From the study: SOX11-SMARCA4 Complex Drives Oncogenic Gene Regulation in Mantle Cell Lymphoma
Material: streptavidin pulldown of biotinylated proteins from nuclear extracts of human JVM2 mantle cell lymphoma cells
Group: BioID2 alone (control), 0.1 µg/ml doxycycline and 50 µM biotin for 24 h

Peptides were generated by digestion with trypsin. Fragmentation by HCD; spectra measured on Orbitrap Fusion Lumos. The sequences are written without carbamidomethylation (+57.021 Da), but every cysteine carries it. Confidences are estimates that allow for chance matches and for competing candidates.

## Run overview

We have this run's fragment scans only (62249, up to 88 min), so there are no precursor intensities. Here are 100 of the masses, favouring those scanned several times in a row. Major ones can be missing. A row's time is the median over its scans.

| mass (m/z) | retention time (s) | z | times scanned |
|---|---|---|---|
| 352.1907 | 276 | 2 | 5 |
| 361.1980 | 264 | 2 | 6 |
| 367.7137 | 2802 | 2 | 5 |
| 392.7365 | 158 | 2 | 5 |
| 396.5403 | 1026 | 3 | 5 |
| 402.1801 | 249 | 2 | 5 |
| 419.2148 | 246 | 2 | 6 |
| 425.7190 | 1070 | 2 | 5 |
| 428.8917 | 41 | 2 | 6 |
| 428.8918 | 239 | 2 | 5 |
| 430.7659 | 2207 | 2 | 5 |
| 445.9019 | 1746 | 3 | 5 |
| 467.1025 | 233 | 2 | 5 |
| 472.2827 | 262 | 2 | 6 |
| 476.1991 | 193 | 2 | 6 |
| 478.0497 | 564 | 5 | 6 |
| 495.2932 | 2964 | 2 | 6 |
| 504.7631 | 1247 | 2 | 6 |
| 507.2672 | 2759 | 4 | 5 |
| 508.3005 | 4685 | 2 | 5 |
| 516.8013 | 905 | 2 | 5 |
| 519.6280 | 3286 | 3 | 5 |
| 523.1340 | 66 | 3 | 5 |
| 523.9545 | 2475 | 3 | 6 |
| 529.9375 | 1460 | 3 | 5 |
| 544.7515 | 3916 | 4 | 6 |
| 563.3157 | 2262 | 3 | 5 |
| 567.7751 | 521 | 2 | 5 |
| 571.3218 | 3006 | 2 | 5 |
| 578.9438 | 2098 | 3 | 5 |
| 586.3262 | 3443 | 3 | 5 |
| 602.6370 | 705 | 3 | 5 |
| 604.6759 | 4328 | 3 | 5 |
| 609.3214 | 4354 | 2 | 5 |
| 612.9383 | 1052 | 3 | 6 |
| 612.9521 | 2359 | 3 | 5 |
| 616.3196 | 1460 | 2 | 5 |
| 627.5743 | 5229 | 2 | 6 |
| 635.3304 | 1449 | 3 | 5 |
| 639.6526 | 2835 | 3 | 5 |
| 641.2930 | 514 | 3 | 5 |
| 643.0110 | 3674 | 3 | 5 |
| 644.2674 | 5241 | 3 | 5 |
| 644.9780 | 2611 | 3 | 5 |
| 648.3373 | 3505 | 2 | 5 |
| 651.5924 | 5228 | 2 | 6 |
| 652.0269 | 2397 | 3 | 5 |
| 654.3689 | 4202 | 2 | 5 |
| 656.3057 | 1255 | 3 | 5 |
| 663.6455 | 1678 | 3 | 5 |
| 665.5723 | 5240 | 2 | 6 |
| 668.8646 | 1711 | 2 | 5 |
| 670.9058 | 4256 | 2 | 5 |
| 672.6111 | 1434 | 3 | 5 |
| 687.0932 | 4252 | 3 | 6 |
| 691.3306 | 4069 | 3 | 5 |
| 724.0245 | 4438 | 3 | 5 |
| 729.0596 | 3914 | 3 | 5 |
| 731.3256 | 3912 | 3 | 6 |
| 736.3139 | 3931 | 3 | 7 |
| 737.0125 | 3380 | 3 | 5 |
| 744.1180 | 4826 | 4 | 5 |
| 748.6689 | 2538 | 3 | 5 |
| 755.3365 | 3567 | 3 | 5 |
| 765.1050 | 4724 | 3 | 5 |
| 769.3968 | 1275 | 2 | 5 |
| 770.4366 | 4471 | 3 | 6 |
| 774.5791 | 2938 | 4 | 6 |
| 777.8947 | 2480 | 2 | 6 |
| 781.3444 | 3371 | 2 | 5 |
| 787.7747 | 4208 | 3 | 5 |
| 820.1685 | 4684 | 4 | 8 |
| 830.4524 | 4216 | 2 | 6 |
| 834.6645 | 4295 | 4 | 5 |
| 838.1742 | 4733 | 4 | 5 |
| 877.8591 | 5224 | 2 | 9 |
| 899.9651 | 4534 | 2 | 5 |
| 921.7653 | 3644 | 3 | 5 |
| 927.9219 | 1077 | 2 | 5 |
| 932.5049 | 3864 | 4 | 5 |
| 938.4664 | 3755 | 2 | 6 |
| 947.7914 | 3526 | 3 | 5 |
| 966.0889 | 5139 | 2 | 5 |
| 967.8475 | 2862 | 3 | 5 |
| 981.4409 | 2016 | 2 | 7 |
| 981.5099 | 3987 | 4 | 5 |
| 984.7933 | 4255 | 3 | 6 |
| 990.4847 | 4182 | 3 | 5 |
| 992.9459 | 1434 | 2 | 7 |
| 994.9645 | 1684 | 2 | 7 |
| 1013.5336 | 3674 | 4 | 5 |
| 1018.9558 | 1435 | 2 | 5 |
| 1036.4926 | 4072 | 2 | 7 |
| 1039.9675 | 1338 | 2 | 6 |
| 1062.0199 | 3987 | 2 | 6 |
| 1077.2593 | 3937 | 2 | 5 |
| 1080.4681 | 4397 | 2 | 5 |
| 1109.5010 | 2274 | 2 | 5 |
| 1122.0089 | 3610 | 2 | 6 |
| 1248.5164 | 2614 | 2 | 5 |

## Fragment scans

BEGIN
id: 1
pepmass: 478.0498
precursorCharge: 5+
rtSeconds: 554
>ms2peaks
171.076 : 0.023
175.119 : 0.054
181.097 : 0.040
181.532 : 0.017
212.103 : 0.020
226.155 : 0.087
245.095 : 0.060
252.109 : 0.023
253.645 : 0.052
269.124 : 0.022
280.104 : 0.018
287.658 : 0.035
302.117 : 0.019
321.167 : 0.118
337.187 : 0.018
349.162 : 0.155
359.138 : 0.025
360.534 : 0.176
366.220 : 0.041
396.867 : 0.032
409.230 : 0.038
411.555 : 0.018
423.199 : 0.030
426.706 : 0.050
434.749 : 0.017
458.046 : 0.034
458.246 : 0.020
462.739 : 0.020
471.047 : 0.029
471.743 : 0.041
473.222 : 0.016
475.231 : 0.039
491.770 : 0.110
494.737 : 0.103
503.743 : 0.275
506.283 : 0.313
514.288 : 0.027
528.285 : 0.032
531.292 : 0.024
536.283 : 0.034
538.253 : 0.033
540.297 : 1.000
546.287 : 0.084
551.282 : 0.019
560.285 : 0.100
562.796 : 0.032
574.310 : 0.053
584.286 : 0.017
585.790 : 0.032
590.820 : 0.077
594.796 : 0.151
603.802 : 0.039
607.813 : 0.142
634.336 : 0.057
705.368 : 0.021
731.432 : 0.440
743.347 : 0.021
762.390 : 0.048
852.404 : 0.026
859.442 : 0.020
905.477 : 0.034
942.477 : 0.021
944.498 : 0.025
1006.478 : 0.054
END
Interpreted peaks: y1 +R (175.12); y3 +PH (409.23); y4 +P (506.28); y4²⁺ (253.65); y6 +PK (731.43); y6²⁺ (366.22); y7²⁺ +H (434.75); y9²⁺ +GG (491.77); y10²⁺ +P (540.30); y10³⁺ (360.53); y11²⁺ +T (590.82); y12²⁺ +S (634.34); y16³⁺ (531.29); b2 +M[Oxidation]P (245.10); b3 +G (302.12); b4 +G (359.14); b6 +PK (584.29); b10 (852.40); b10²⁺ (426.71); b11²⁺ +P (475.23); b12 +G (1006.48); b12²⁺ (503.74); b13²⁺ +L (560.29); b14²⁺ +S (603.80); b2-CH4SO (181.10); b12-CH4SO (942.48); b12-H2O²⁺ (494.74); b13-H2O²⁺ (551.28); b14-H2O²⁺ (594.80); internal PGG (212.10); internal PK (226.16); internal GGH (252.11); internal PGGG (269.12); internal PGGH (349.16); internal PGGGPG (423.20); internal PGGHPK (574.31)
Candidates:
1. M[Oxidation]PGGPKPGGGPGLSTPGGHPKPPHR - 0.99
Source protein: Splicing factor, proline- and glutamine-rich (SFPQ, P23246)

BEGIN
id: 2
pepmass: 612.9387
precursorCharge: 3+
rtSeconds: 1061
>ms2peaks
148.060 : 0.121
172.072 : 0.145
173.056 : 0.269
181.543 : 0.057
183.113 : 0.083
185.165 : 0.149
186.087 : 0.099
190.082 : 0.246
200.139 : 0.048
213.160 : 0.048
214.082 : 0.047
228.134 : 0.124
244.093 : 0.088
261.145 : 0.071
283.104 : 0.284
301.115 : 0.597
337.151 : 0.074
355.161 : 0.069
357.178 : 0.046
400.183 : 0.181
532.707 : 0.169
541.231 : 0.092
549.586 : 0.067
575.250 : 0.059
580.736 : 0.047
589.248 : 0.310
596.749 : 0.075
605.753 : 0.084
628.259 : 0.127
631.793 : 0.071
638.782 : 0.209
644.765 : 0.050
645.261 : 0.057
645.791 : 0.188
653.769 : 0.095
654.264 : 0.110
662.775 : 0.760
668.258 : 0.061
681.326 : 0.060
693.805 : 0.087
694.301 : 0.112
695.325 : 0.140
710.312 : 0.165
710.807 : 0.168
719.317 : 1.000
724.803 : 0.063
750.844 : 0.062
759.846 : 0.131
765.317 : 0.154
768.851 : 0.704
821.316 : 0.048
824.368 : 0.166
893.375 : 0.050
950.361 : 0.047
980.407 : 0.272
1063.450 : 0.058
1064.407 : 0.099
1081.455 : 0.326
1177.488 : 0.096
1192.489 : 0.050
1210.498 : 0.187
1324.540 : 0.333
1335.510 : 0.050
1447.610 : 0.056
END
Interpreted peaks: y1 +E (148.06); y2 +L (261.15); y5 +HDD (628.26); y6 +H (765.32); y7 +Q (893.38); y8 +S (980.41); y9 +T (1081.46); y9²⁺ (541.23); y10 +E (1210.50); y10²⁺ (605.75); y11 +N (1324.54); y11²⁺ (662.78); y12²⁺ +I (719.32); y13²⁺ +V (768.85); b2 +DG (173.06); b3 +Q (301.12); b4 +V (400.18); y9-H2O (1063.45); y10-H2O (1192.49); y10-H2O²⁺ (596.75); y11-H2O²⁺ (653.77); y11-NH3²⁺ (654.26); y12-H2O²⁺ (710.31); y12-NH3²⁺ (710.81); y13-H2O²⁺ (759.85); y14-NH3²⁺ (824.37); b3-H2O (283.10); internal VI-CO (185.17); internal GQ (186.09); internal QV-CO (200.14); internal VI (213.16); internal QV (228.13); internal NE (244.09); internal INE (357.18)
Candidates:
1. DGQVINETSQHHDDLE - 0.99
Source protein: Vimentin (VIM, P08670)

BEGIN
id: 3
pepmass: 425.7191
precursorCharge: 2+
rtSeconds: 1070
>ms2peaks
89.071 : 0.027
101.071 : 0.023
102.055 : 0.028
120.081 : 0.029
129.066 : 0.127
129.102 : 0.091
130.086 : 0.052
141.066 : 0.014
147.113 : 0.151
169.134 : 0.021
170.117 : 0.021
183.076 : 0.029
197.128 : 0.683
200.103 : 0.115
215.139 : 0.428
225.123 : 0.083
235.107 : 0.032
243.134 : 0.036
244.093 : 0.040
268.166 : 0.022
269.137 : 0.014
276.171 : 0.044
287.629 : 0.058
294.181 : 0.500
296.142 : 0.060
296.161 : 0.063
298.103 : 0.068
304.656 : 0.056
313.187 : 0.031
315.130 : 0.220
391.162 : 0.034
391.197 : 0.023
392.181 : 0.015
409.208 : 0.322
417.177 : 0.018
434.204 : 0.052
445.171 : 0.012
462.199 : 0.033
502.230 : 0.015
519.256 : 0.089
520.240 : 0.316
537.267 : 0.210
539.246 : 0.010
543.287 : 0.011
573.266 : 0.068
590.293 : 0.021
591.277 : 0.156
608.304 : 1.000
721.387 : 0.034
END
Interpreted peaks: y1 +K (147.11); y2 +F (294.18); y3 +D (409.21); y4 +Q (537.27); y4²⁺ (269.14); y5 +A (608.30); y5²⁺ (304.66); y6 +I (721.39); b2 +EI (243.13); y1-H2O (129.10); y1-NH3 (130.09); y2-H2O (276.17); y3-H2O (391.20); y3-NH3 (392.18); y4-H2O (519.26); y4-NH3 (520.24); y5-H2O (590.29); y5-NH3 (591.28); y5-NH3²⁺ (296.14); b2-H2O (225.12); b3-H2O (296.16); b5-H2O (539.25); a1 (102.06); a2 (215.14); internal AQ (200.10); internal QD (244.09); internal IAQ (313.19); internal AQD (315.13); internal QDF (391.16); internal AQDF (462.20); imm Q (101.07); imm F (120.08)
Candidates:
1. EIAQDFK - 0.99
Source protein: Histone H3.1 (H3C1, P68431) (or a close relative)

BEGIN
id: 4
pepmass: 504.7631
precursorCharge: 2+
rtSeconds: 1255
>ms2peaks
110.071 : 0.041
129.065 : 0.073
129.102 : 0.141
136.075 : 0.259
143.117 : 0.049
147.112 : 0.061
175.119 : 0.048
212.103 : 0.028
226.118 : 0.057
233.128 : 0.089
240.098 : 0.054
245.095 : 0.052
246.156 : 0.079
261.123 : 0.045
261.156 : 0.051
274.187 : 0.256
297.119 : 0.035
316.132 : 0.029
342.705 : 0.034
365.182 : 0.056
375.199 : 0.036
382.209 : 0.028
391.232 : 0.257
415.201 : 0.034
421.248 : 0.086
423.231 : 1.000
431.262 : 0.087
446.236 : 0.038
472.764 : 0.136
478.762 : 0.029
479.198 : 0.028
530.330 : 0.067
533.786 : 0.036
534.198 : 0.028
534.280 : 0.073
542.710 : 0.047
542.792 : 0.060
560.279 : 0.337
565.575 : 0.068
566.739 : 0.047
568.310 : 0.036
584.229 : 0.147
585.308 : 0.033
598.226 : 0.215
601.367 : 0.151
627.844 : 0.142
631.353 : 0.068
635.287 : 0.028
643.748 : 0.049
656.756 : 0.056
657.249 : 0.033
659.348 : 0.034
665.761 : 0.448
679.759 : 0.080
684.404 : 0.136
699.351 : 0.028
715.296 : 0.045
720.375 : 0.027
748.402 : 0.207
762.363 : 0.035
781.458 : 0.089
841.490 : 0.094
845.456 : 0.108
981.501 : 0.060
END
Interpreted peaks: y1 +K (147.11); y2 +N (261.16); y4 +GL (431.26); y5 +V (530.33); y6 +A (601.37); y7 +M[Oxidation] (748.40); y8 +P (845.46); y8²⁺ (423.23); b2 +YP (261.12); b4 +M[Oxidation]A (479.20); b6 +VG (635.29); y1-H2O (129.10); y7-CH4SO (684.40); y8-CH4SO (781.46); y8-CH4SO²⁺ (391.23); b4-CH4SO (415.20); a2 (233.13); parent-CH4SO²⁺ (472.76); internal PM[Oxidation]A (316.13); internal PM[Oxidation]AVGL (585.31); imm Y (136.08)
Candidates:
1. YPM[Oxidation]AVGLNK - 0.99
Source protein: Large ribosomal subunit protein eL36 (RPL36, Q9Y3U8)

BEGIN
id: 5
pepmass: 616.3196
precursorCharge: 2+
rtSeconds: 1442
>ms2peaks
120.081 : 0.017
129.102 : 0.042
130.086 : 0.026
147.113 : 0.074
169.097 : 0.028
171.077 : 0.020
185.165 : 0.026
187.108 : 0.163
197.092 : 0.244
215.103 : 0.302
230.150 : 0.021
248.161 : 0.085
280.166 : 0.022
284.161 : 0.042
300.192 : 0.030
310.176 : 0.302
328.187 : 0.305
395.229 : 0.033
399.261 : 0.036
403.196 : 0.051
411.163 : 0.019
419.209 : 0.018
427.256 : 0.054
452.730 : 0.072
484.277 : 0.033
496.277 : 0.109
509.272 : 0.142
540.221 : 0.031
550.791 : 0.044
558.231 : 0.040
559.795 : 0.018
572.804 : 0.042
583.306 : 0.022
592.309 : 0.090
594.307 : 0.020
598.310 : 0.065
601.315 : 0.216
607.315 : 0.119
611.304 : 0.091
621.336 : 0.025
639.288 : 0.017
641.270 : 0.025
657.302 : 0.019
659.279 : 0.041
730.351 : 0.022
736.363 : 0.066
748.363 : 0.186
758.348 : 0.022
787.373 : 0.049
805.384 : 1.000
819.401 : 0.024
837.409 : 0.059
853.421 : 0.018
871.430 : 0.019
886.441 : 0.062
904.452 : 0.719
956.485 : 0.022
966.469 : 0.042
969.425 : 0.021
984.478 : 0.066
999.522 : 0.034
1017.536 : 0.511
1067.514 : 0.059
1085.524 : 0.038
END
Interpreted peaks: y1 +K (147.11); y2 +T (248.16); y3 +F (395.23); y4 +T (496.28); y5 +D (611.30); y6 +H (748.36); y7 +G (805.38); y7²⁺ (403.20); y8 +V (904.45); y8²⁺ (452.73); y9 +L (1017.54); y9²⁺ (509.27); y10²⁺ +T (559.80); b2 +[Delta:H(2)C(2)]-ST (215.10); b3 +L (328.19); b4 +V (427.26); b5 +G (484.28); b6 +H (621.34); b7 +D (736.36); b8 +T (837.41); b8²⁺ (419.21); b9 +F (984.48); b10 +T (1085.52); y1-H2O (129.10); y1-NH3 (130.09); y2-H2O (230.15); y6-H2O (730.35); y7-H2O (787.37); y8-H2O (886.44); y9-H2O (999.52); y10-H2O²⁺ (550.79); b2-H2O (197.09); b3-H2O (310.18); b8-H2O (819.40); b9-H2O (966.47); b10-H2O (1067.51); a2 (187.11); a3 (300.19); a4 (399.26); a9 (956.49); parent-H2O²⁺ (607.32); internal GHDT (411.16); imm F (120.08)
Candidates:
1. [Delta:H(2)C(2)]-STLVGHDTFTK - 0.75
2. something unlisted - 0.25
Source protein: Streptavidin (P22629, Streptomyces avidinii), a common contaminant, if the peptide is right

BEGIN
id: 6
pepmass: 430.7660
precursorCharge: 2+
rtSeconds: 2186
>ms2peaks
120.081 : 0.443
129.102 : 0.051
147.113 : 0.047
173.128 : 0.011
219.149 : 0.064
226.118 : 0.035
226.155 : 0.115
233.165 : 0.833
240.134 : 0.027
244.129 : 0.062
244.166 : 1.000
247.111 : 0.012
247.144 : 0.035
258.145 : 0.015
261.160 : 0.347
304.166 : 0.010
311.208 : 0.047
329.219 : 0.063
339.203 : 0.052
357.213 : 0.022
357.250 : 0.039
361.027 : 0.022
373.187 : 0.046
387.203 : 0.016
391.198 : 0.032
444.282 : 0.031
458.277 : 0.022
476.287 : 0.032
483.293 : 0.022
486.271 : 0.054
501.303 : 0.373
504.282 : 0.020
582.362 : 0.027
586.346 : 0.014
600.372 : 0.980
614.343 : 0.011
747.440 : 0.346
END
Interpreted peaks: y1 +K (147.11); y2 +P (244.17); y3 +I (357.25); y4 +S (444.28); y5 +G (501.30); y6 +V (600.37); y7 +F (747.44); b2 +LF (261.16); b5 +VGS (504.28); y1-H2O (129.10); y2-H2O (226.16); y5-H2O (483.29); y6-H2O (582.36); b5-H2O (486.27); a2 (233.17); a5 (476.29); internal FV-CO (219.15); internal VGS-H2O (226.12); internal GSI-H2O (240.13); internal VGS (244.13); internal FV (247.14); internal GSI (258.15); internal FVG (304.17); internal VGSI (357.21); internal FVGS (391.20); imm F (120.08)
Candidates:
1. LFVGSIPK - 0.99
Source protein: Heterogeneous nuclear ribonucleoprotein Q (SYNCRIP, O60506) (or a close relative)

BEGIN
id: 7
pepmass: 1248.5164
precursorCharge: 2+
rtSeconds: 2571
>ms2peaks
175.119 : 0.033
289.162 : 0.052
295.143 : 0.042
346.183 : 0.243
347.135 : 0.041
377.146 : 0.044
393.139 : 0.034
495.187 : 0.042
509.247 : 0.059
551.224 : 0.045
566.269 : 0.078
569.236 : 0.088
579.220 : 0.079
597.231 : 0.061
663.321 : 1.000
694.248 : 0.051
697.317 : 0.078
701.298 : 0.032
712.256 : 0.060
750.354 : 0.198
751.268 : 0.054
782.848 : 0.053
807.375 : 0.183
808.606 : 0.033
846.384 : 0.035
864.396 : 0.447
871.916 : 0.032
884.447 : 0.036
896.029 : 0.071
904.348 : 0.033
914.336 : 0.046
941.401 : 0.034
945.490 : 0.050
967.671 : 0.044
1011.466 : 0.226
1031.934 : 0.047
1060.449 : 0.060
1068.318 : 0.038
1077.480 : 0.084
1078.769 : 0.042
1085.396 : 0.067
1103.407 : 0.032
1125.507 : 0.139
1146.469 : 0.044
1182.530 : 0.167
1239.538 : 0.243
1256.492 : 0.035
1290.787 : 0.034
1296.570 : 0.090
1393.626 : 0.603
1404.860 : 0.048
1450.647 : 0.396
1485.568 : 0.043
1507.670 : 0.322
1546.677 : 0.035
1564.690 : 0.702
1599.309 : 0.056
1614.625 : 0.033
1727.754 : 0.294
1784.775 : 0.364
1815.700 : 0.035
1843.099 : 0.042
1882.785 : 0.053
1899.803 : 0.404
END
Interpreted peaks: y1 +R (175.12); y3 +GG (289.16); y4 +G (346.18); y5 +Y (509.25); y6 +G (566.27); y7 +P (663.32); y8 +S (750.35); y9 +G (807.38); y10 +G (864.40); y11 +F (1011.47); y12 +N (1125.51); y13 +G (1182.53); y15 +GG (1296.57); y16 +P (1393.63); y16²⁺ (697.32); y17 +G (1450.65); y18 +G (1507.67); y19 +G (1564.69); y19²⁺ (782.85); y20 +Y (1727.75); y21 +G (1784.78); y22 +N[Deamidated] (1899.80); y23²⁺ +Y (1031.93); y24²⁺ +G (1060.45); y26²⁺ +GD (1146.47); b4 (377.15); b6 +GY (597.23); b7 +N[Deamidated] (712.26); b12 (1103.41); b17 (1485.57); y10-H2O (846.38); y19-H2O (1546.68); y22-NH3 (1882.79); y22-H2O²⁺ (941.40); b6-H2O (579.22); b7-H2O (694.25); b8-H2O (751.27); b9-H2O (914.34); b12-H2O (1085.40); b18-H2O (1614.63); b21-H2O (1815.70); a6 (569.24); internal GDGY (393.14)
Candidates:
1. GFGDGYN[Deamidated]GYGGGPGGGNFGGSPGYGGGR - 0.99
Source protein: Heterogeneous nuclear ribonucleoproteins A2/B1 (HNRNPA2B1, P22626)

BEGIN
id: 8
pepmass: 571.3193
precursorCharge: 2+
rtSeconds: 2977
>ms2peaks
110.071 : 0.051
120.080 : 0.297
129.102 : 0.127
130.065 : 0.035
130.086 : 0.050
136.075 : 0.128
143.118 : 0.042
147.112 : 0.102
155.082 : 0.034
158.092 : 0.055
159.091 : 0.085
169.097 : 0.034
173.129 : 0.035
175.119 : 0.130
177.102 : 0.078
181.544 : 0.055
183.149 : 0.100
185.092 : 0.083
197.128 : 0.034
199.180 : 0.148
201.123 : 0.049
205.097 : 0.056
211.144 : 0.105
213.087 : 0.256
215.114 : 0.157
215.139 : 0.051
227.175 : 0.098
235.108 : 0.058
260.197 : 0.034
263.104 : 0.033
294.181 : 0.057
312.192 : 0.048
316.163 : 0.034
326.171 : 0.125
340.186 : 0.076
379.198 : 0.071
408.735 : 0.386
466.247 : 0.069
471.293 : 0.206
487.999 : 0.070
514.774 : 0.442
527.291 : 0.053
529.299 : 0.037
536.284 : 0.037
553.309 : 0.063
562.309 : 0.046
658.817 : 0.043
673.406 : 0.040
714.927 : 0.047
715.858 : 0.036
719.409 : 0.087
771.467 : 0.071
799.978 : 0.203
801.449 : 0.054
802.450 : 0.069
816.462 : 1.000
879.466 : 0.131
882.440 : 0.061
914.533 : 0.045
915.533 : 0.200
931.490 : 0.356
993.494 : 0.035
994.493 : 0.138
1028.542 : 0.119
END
Interpreted peaks: y1 +K (147.11); y2 +L (260.20); y4 +PN (471.29); y6 +FT (719.41); y7 +P (816.46); y7²⁺ (408.74); y8 +D (931.49); y8²⁺ (466.25); y9 +P (1028.54); y9²⁺ (514.77); b2 +LP (211.14); b3 +D (326.17); b8 (882.44); y1-H2O (129.10); y1-NH3 (130.09); a2 (183.15); parent-H2O²⁺ (562.31); internal PD-CO (185.09); internal PD (213.09); imm F (120.08)
Candidates:
1. LPDPFTPNLK - 0.98
Source protein: CCR4-NOT transcription complex subunit 1 (CNOT1, A5YKK6)

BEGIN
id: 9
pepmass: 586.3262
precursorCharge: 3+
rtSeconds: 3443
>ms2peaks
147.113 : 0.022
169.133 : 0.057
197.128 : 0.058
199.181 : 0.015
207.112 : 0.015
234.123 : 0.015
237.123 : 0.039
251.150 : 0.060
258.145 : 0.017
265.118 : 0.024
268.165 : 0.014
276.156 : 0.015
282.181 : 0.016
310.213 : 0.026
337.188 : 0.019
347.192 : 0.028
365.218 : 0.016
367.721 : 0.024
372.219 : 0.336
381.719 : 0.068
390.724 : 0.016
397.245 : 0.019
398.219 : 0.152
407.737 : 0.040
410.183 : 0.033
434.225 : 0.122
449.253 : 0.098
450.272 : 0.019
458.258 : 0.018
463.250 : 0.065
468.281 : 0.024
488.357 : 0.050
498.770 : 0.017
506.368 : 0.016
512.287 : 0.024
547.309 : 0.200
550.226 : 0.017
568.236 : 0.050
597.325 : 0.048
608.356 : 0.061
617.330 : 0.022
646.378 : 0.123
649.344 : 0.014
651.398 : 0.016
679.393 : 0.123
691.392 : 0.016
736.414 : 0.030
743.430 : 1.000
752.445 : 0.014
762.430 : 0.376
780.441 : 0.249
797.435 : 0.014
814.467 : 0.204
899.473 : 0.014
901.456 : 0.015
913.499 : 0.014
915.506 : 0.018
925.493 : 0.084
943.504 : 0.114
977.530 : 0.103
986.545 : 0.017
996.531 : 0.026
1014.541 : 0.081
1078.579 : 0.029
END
Interpreted peaks: y1 +K (147.11); y2 +E (276.16); y3 +A (347.19); y4 +S (434.23); y5 +I (547.31); y6 +V (646.38); y7 +P (743.43); y7²⁺ (372.22); y8 +A (814.47); y8²⁺ (407.74); y9 +Y (977.53); y10 +T (1078.58); b2 +IH (251.15); b3 +F (398.22); b5 +PL (608.36); b6 +A (679.39); b7 +T (780.44); b7²⁺ (390.72); b8 +Y (943.50); b9 +A (1014.54); y2-H2O (258.15); y8-NH3 (797.44); b7-H2O (762.43); b7-H2O²⁺ (381.72); b8-H2O (925.49); b8-H2O²⁺ (463.25); b9-H2O (996.53); b9-H2O²⁺ (498.77); a6 (651.40); a7 (752.45); a8 (915.51); a9 (986.55); internal PV-CO (169.13); internal PV (197.13); internal TY-CO (237.12); internal TY (265.12); internal APV (268.17); internal PLA (282.18); internal PVI (310.21); internal PVIS (397.25); internal PVISA (468.28); internal PVISAE (597.33); internal PLATYA (617.33)
Candidates:
1. IHFPLATYAPVISAEK - 0.99
Source protein: Tubulin alpha-1B chain (TUBA1B, P68363) (or a close relative)

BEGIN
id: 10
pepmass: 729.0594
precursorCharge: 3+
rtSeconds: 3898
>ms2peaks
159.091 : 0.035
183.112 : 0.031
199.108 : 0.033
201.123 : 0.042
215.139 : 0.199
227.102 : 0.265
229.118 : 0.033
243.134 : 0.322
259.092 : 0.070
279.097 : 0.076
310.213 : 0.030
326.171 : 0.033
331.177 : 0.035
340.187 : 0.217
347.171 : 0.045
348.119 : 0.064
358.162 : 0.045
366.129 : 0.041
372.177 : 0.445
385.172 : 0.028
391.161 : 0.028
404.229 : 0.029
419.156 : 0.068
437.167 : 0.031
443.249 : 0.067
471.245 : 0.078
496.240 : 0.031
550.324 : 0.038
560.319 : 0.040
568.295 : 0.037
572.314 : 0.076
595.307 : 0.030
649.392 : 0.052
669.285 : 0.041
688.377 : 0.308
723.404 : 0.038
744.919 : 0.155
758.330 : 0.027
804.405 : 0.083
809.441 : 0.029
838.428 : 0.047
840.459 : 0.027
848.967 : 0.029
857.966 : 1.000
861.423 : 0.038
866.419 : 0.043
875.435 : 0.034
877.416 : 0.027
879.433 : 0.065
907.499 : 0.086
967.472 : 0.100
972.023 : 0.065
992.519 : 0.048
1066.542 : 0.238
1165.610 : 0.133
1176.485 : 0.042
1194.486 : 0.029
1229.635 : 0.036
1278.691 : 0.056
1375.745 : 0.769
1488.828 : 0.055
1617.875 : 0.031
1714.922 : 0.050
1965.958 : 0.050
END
Interpreted peaks: y4 (496.24); y5 +V (595.31); y6 +K (723.40); y7 +D (838.43); y8 +E (967.47); y9 +V (1066.54); y10 +V (1165.61); y11 +L (1278.69); y12 +P (1375.75); y12²⁺ (688.38); y13 +L (1488.83); y13²⁺ (744.92); y14 +E (1617.88); y14²⁺ (809.44); y15 +P (1714.92); y15²⁺ (857.97); y16²⁺ +V (907.50); y17²⁺ +E (972.02); b2 +IE (243.13); b3 +E (372.18); b4 +V (471.25); b5 +P (568.30); y15-H2O²⁺ (848.97); a2 (215.14); a4 (443.25); internal PE-CO (199.11); internal EV-CO (201.12); internal PE (227.10); internal EV (229.12); internal EE (259.09); internal PLV (310.21); internal EVP (326.17); internal PEL (340.19); internal EEV (358.16); internal PELPL (550.32); internal PELPLV (649.39)
Candidates:
1. IEEVPELPLVVEDKVEGYK - 0.99
Source protein: Large ribosomal subunit protein uL4 (RPL4, P36578)

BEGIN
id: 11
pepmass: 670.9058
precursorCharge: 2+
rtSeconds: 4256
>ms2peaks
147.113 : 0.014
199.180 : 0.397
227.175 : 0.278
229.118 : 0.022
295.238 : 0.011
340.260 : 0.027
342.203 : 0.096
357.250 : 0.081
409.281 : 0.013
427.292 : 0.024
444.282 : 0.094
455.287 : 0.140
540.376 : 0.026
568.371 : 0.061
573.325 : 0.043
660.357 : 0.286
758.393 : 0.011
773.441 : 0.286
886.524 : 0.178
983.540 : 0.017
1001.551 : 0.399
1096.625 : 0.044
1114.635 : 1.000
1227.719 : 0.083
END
Interpreted peaks: y1 +K (147.11); y3 +PI (357.25); y4 +S (444.28); y5 +E (573.33); y6 +S (660.36); y7 +I (773.44); y8 +L (886.52); y9 +D (1001.55); y10 +L (1114.64); y11 +I (1227.72); b2 +II (227.18); b3 +L (340.26); b4 +D (455.29); b5 +L (568.37); y9-H2O (983.54); y10-H2O (1096.63); a2 (199.18); a4 (427.29); a5 (540.38); internal LD (229.12); internal ILD (342.20)
Candidates:
1. IILDLISESPIK - 0.99
Source protein: Heterogeneous nuclear ribonucleoprotein K (HNRNPK, P61978)

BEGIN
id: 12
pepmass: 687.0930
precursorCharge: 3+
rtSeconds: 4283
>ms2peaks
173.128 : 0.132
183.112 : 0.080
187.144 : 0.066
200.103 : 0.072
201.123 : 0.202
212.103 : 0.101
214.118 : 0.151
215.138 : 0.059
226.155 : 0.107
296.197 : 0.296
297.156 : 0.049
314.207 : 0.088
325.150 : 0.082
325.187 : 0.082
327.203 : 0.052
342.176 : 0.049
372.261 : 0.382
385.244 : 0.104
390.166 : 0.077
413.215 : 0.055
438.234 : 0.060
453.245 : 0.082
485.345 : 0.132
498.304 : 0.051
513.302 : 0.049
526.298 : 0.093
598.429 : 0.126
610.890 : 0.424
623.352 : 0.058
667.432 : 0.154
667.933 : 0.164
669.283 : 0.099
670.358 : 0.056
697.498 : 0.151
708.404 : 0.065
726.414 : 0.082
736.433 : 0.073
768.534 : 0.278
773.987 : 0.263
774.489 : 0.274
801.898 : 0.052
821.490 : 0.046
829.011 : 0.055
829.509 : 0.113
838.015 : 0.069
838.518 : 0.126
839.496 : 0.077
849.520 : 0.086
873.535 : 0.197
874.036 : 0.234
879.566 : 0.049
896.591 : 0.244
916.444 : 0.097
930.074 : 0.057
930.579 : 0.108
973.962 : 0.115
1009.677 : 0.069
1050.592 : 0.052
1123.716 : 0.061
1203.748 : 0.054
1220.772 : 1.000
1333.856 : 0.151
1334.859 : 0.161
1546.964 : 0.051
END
Interpreted peaks: y3 +PKK (372.26); y4 +L (485.35); y5 +L (598.43); y6 +V (697.50); y7 +A (768.53); y8 +Q (896.59); y9 +I (1009.68); y10 +N (1123.72); y11 +P (1220.77); y11²⁺ (610.89); y12 +L (1333.86); y12²⁺ (667.43); y15 +GGV (1546.96); y15²⁺ (773.99); y16²⁺ +Q (838.02); y17²⁺ +A (873.54); y18²⁺ +I (930.07); b2 +VT (201.12); b3 +I (314.21); b4 +A (385.24); b5 +Q (513.30); b8 +GGV (726.41); b9 +L (839.50); b11 +PN (1050.59); y8-NH3 (879.57); y11-NH3 (1203.75); y16-NH3²⁺ (829.51); b2-H2O (183.11); b3-H2O (296.20); b8-H2O (708.40); b9-H2O (821.49); a2 (173.13); internal TI-CO (187.14); internal AQ (200.10); internal PN (212.10); internal GGV (214.12); internal TI (215.14); internal PK (226.16); internal LPN (325.19); internal GGVL (327.20); internal QGGV (342.18); internal PNIQ (453.25); internal PNIQAV (623.35); y12²⁺ 13C (667.93); y15²⁺ 13C (774.49); y16²⁺ 13C (838.52); y17²⁺ 13C (874.04); y18²⁺ 13C (930.58); y12 13C (1334.86)
Candidates:
1. VTIAQGGVLPNIQAVLLPKK - 0.99
Source protein: Histone H2A type 1-H (H2AC12, Q96KK5) (or a close relative)

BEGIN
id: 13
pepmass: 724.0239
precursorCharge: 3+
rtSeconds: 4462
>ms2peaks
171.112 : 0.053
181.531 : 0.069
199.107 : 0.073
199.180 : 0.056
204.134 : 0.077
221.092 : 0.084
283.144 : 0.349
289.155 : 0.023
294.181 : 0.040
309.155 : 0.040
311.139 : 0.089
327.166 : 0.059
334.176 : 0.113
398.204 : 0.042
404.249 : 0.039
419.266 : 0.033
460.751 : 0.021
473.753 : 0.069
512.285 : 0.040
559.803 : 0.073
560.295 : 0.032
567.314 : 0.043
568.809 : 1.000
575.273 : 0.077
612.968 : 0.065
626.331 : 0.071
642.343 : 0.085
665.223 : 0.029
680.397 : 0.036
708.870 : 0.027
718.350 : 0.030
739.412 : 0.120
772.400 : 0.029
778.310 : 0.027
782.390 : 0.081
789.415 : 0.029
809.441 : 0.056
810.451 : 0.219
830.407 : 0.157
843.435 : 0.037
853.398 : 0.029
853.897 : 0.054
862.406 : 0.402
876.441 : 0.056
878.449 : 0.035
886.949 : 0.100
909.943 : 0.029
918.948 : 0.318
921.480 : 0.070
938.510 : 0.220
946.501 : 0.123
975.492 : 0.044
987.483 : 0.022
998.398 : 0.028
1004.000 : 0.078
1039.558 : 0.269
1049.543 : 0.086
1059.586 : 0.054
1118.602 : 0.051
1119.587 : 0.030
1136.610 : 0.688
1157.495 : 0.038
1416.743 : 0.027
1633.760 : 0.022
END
Interpreted peaks: y2 +GK (204.13); y4 +TV (404.25); y5 +Y (567.31); y6 +I (680.40); y7 +E (809.44); y8 +H (946.50); y8²⁺ (473.75); y9 +I (1059.59); y12 +EDL (1416.74); y12²⁺ (708.87); y13²⁺ +M[Oxidation] (782.39); y14²⁺ +C (862.41); y15²⁺ +I (918.95); y15³⁺ (612.97); y16²⁺ +I (975.49); y17²⁺ +G (1004.00); b2 +YG (221.09); b3 +I (334.18); b8 (998.40); y14-CH4SO²⁺ (830.41); y14-H2O²⁺ (853.40); y14-NH3²⁺ (853.90); y15-CH4SO²⁺ (886.95); y15-H2O²⁺ (909.94); parent-NH3³⁺ (718.35)
Candidates:
1. YGIICM[Oxidation]EDLIHEIYTVGK - 0.99
Source protein: Large ribosomal subunit protein uL30 (RPL7, P18124)

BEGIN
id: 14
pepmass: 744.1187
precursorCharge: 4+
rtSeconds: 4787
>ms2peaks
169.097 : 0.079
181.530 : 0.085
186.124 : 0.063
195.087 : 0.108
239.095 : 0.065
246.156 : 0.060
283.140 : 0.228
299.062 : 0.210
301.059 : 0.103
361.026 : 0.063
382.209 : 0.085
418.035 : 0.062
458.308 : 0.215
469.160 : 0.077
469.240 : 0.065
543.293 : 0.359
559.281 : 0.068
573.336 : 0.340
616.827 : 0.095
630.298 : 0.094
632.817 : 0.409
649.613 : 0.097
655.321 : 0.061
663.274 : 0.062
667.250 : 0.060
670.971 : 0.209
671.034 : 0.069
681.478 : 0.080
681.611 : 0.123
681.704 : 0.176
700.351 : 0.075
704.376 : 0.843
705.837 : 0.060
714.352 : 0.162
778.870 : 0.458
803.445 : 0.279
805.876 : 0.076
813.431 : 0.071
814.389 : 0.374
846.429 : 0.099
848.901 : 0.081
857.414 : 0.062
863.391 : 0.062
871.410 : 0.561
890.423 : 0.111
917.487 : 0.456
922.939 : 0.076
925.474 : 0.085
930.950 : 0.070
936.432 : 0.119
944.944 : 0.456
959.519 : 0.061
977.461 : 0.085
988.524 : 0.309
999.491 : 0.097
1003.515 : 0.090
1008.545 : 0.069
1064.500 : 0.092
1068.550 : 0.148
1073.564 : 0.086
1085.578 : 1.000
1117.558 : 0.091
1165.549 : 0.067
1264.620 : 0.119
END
Interpreted peaks: y2 +AR (246.16); y4 +VI (458.31); y5 +D (573.34); y6 +M (704.38); y7 +V (803.45); y8 +N (917.49); y9 +A (988.52); y10 +P (1085.58); y10²⁺ (543.29); y11²⁺ +F (616.83); b2 +GH (195.09); b4 +NC (469.16); b8 (890.42); b9 +L (1003.52); b10 +N (1117.56); b10²⁺ (559.28); b11 +F (1264.62); b11²⁺ (632.82); b12²⁺ +Y (714.35); b13²⁺ +E (778.87); b14²⁺ +A (814.39); b15²⁺ +N (871.41); b16²⁺ +F (944.94); b16³⁺ (630.30); y10-NH3 (1068.55); y17-NH3²⁺ (977.46); b12-NH3²⁺ (705.84); b14-NH3²⁺ (805.88); b16-NH3²⁺ (936.43); internal PA (169.10); internal PAN (283.14); internal PANV (382.21)
Candidates:
1. GHNCPKPVLNFYEANFPANVMDVIAR - 0.99
Source protein: Probable ATP-dependent RNA helicase DDX5 (DDX5, P17844)

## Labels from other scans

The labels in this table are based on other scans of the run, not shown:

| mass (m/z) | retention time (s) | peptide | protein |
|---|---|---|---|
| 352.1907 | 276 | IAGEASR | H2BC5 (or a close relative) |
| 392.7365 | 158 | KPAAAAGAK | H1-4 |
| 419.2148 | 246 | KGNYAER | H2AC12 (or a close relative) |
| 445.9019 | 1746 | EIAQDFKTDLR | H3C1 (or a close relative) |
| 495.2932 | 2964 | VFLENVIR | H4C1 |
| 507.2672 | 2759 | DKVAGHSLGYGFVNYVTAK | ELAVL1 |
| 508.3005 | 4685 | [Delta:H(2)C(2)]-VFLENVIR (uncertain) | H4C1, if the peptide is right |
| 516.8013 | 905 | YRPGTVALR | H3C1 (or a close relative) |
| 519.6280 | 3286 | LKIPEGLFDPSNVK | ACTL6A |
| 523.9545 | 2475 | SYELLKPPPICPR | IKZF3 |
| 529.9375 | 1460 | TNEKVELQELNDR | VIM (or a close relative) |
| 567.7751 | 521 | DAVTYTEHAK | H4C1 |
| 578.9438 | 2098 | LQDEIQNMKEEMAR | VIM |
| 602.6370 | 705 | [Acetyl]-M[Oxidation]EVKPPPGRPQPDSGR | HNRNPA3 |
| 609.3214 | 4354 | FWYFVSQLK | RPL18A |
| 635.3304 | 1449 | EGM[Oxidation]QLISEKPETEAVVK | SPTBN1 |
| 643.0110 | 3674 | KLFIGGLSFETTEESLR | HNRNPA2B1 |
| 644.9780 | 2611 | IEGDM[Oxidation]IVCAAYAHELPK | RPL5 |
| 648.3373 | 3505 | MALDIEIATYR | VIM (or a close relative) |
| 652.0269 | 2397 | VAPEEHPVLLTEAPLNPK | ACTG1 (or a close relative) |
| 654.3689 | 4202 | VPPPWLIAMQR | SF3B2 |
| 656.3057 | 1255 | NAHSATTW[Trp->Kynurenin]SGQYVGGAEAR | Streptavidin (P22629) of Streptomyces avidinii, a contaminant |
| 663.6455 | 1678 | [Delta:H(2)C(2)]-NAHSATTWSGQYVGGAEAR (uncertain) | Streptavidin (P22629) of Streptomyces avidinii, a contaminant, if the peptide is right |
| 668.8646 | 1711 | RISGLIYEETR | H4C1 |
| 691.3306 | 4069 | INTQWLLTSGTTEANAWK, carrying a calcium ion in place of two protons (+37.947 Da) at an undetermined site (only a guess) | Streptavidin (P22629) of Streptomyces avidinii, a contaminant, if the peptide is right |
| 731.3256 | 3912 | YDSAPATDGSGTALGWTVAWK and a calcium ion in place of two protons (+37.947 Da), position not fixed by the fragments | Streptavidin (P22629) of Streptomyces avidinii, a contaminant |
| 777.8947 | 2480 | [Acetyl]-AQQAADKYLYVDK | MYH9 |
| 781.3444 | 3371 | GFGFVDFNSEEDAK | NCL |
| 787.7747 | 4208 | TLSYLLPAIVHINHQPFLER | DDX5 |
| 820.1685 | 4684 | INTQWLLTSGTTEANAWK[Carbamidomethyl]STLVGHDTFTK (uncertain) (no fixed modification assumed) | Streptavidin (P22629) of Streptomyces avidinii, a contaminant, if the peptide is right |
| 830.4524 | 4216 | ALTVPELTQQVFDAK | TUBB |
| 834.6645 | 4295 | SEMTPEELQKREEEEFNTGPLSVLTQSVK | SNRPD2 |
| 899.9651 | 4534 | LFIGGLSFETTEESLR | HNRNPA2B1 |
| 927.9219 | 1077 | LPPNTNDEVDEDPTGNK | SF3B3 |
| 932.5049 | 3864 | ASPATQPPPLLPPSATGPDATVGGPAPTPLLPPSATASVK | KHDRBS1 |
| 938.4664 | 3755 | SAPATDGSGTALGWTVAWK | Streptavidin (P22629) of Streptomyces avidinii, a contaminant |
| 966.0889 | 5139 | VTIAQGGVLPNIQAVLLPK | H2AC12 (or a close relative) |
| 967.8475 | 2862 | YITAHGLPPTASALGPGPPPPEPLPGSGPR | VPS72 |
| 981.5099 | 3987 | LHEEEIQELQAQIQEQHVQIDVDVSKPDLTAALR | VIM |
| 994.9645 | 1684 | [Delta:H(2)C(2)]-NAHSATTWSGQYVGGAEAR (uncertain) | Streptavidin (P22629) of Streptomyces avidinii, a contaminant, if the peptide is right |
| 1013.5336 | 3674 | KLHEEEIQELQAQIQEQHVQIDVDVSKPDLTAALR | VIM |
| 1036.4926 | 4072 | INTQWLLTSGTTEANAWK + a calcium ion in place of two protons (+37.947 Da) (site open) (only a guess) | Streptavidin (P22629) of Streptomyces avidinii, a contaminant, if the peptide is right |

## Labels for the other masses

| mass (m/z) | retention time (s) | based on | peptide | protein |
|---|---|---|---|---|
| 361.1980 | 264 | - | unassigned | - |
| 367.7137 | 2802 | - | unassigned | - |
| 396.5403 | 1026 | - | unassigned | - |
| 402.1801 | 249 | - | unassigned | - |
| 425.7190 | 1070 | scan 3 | EIAQDFK | H3C1 (or a close relative) |
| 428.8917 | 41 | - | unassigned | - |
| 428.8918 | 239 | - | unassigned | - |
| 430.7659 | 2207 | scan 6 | LFVGSIPK | SYNCRIP (or a close relative) |
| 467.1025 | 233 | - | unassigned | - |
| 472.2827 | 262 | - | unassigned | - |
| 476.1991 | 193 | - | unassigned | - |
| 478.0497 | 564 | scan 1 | M[Oxidation]PGGPKPGGGPGLSTPGGHPKPPHR | SFPQ |
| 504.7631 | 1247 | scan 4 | YPM[Oxidation]AVGLNK | RPL36 |
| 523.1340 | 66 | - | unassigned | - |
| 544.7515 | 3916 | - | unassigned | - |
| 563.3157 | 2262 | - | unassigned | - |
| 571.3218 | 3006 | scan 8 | LPDPFTPNLK | CNOT1 |
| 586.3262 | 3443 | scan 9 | IHFPLATYAPVISAEK | TUBA1B (or a close relative) |
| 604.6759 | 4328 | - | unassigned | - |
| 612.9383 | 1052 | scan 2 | DGQVINETSQHHDDLE | VIM |
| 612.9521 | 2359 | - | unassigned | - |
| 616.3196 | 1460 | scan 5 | [Delta:H(2)C(2)]-STLVGHDTFTK (uncertain) | Streptavidin (P22629) of Streptomyces avidinii, a contaminant, if the peptide is right |
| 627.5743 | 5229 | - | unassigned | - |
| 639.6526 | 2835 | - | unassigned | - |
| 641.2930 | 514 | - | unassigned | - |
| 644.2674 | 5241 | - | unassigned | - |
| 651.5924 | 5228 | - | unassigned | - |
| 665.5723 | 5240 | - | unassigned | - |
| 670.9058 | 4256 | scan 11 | IILDLISESPIK | HNRNPK |
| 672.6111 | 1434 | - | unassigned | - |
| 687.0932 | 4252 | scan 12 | VTIAQGGVLPNIQAVLLPKK | H2AC12 (or a close relative) |
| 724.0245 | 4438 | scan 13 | YGIICM[Oxidation]EDLIHEIYTVGK | RPL7 |
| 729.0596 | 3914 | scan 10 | IEEVPELPLVVEDKVEGYK | RPL4 |
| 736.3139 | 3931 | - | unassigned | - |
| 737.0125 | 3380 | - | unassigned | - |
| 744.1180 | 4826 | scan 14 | GHNCPKPVLNFYEANFPANVMDVIAR | DDX5 |
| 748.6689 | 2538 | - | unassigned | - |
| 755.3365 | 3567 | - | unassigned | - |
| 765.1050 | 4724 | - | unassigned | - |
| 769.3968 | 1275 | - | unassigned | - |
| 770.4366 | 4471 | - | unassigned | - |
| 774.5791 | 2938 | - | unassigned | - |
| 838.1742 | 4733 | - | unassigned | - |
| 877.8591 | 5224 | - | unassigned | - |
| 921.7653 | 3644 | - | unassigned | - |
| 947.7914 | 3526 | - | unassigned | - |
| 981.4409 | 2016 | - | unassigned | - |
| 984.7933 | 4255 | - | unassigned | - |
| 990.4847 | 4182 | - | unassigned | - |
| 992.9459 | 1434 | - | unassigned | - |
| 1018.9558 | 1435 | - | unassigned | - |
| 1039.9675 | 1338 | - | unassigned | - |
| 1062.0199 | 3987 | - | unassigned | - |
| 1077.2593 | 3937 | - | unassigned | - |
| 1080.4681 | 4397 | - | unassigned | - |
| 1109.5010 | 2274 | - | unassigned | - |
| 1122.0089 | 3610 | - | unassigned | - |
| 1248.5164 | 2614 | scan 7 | GFGDGYN[Deamidated]GYGGGPGGGNFGGSPGYGGGR | HNRNPA2B1 |

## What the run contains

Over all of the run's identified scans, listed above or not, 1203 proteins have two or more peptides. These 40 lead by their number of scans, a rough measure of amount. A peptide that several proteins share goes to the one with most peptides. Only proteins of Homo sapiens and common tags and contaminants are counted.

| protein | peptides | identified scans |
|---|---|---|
| Streptavidin (P22629, Streptomyces avidinii), a common contaminant | 71 | 1562 |
| Vimentin (VIM, P08670) | 91 | 780 |
| Histone H4 (H4C1, P62805) | 24 | 217 |
| Methylcrotonoyl-CoA carboxylase beta chain, mitochondrial (MCCC2, Q9HCC0) | 41 | 198 |
| Myosin-9 (MYH9, P35579) | 95 | 171 |
| Spectrin alpha chain, non-erythrocytic 1 (SPTAN1, Q13813) | 110 | 164 |
| Large ribosomal subunit protein uL4 (RPL4, P36578) | 42 | 159 |
| Histone H2B type 1-D (H2BC5, P58876) | 20 | 156 |
| Plectin (PLEC, Q15149) | 123 | 152 |
| Spectrin beta chain, non-erythrocytic 1 (SPTBN1, Q01082) | 87 | 147 |
| Nuclear mitotic apparatus protein 1 (NUMA1, Q14980) | 89 | 144 |
| Heterogeneous nuclear ribonucleoprotein A1 (HNRNPA1, P09651) | 31 | 137 |
| Splicing factor 3B subunit 1 (SF3B1, O75533) | 59 | 134 |
| Probable ATP-dependent RNA helicase DDX5 (DDX5, P17844) | 47 | 134 |
| Histone H2A type 1-H (H2AC12, Q96KK5) (or a close relative) | 16 | 133 |
| E3 SUMO-protein ligase RanBP2 (RANBP2, P49792) | 85 | 129 |
| Host cell factor 1 (HCFC1, P51610) | 49 | 129 |
| Histone H1.4 (H1-4, P10412) | 27 | 126 |
| Heterogeneous nuclear ribonucleoprotein K (HNRNPK, P61978) | 26 | 124 |
| Pre-mRNA-processing-splicing factor 8 (PRPF8, Q6P2Q9) | 80 | 120 |
| Heterogeneous nuclear ribonucleoproteins A2/B1 (HNRNPA2B1, P22626) | 26 | 119 |
| Methylcrotonoyl-CoA carboxylase subunit alpha, mitochondrial (MCCC1, Q96RQ3) | 36 | 118 |
| Nucleolin (NCL, P19338) | 40 | 112 |
| Heterogeneous nuclear ribonucleoprotein A3 (HNRNPA3, P51991) | 31 | 108 |
| Histone H1.5 (H1-5, P16401) | 17 | 107 |
| Chromodomain-helicase-DNA-binding protein 4 (CHD4, Q14839) | 55 | 106 |
| Large ribosomal subunit protein eL8 (RPL7A, P62424) | 25 | 106 |
| Heat shock cognate 71 kDa protein (HSPA8, P11142) | 34 | 105 |
| RuvB-like 1 (RUVBL1, Q9Y265) | 33 | 105 |
| Splicing factor 3A subunit 1 (SF3A1, Q15459) | 40 | 104 |
| 116 kDa U5 small nuclear ribonucleoprotein component (EFTUD2, Q15029) | 48 | 102 |
| Telomere-associated protein RIF1 (RIF1, Q5UIP0) | 62 | 98 |
| Large ribosomal subunit protein uL30 (RPL7, P18124) | 25 | 98 |
| Nucleophosmin (NPM1, P06748) | 24 | 98 |
| Splicing factor 3B subunit 2 (SF3B2, Q13435) | 35 | 97 |
| Histone H3.1 (H3C1, P68431) | 16 | 97 |
| Heterogeneous nuclear ribonucleoproteins C1/C2 (HNRNPC, P07910) | 23 | 95 |
| RuvB-like 2 (RUVBL2, Q9Y230) | 32 | 94 |
| Structural maintenance of chromosomes flexible hinge domain-containing protein 1 (SMCHD1, A6NHR9) | 61 | 93 |
| Metastasis-associated protein MTA2 (MTA2, O94776) | 33 | 93 |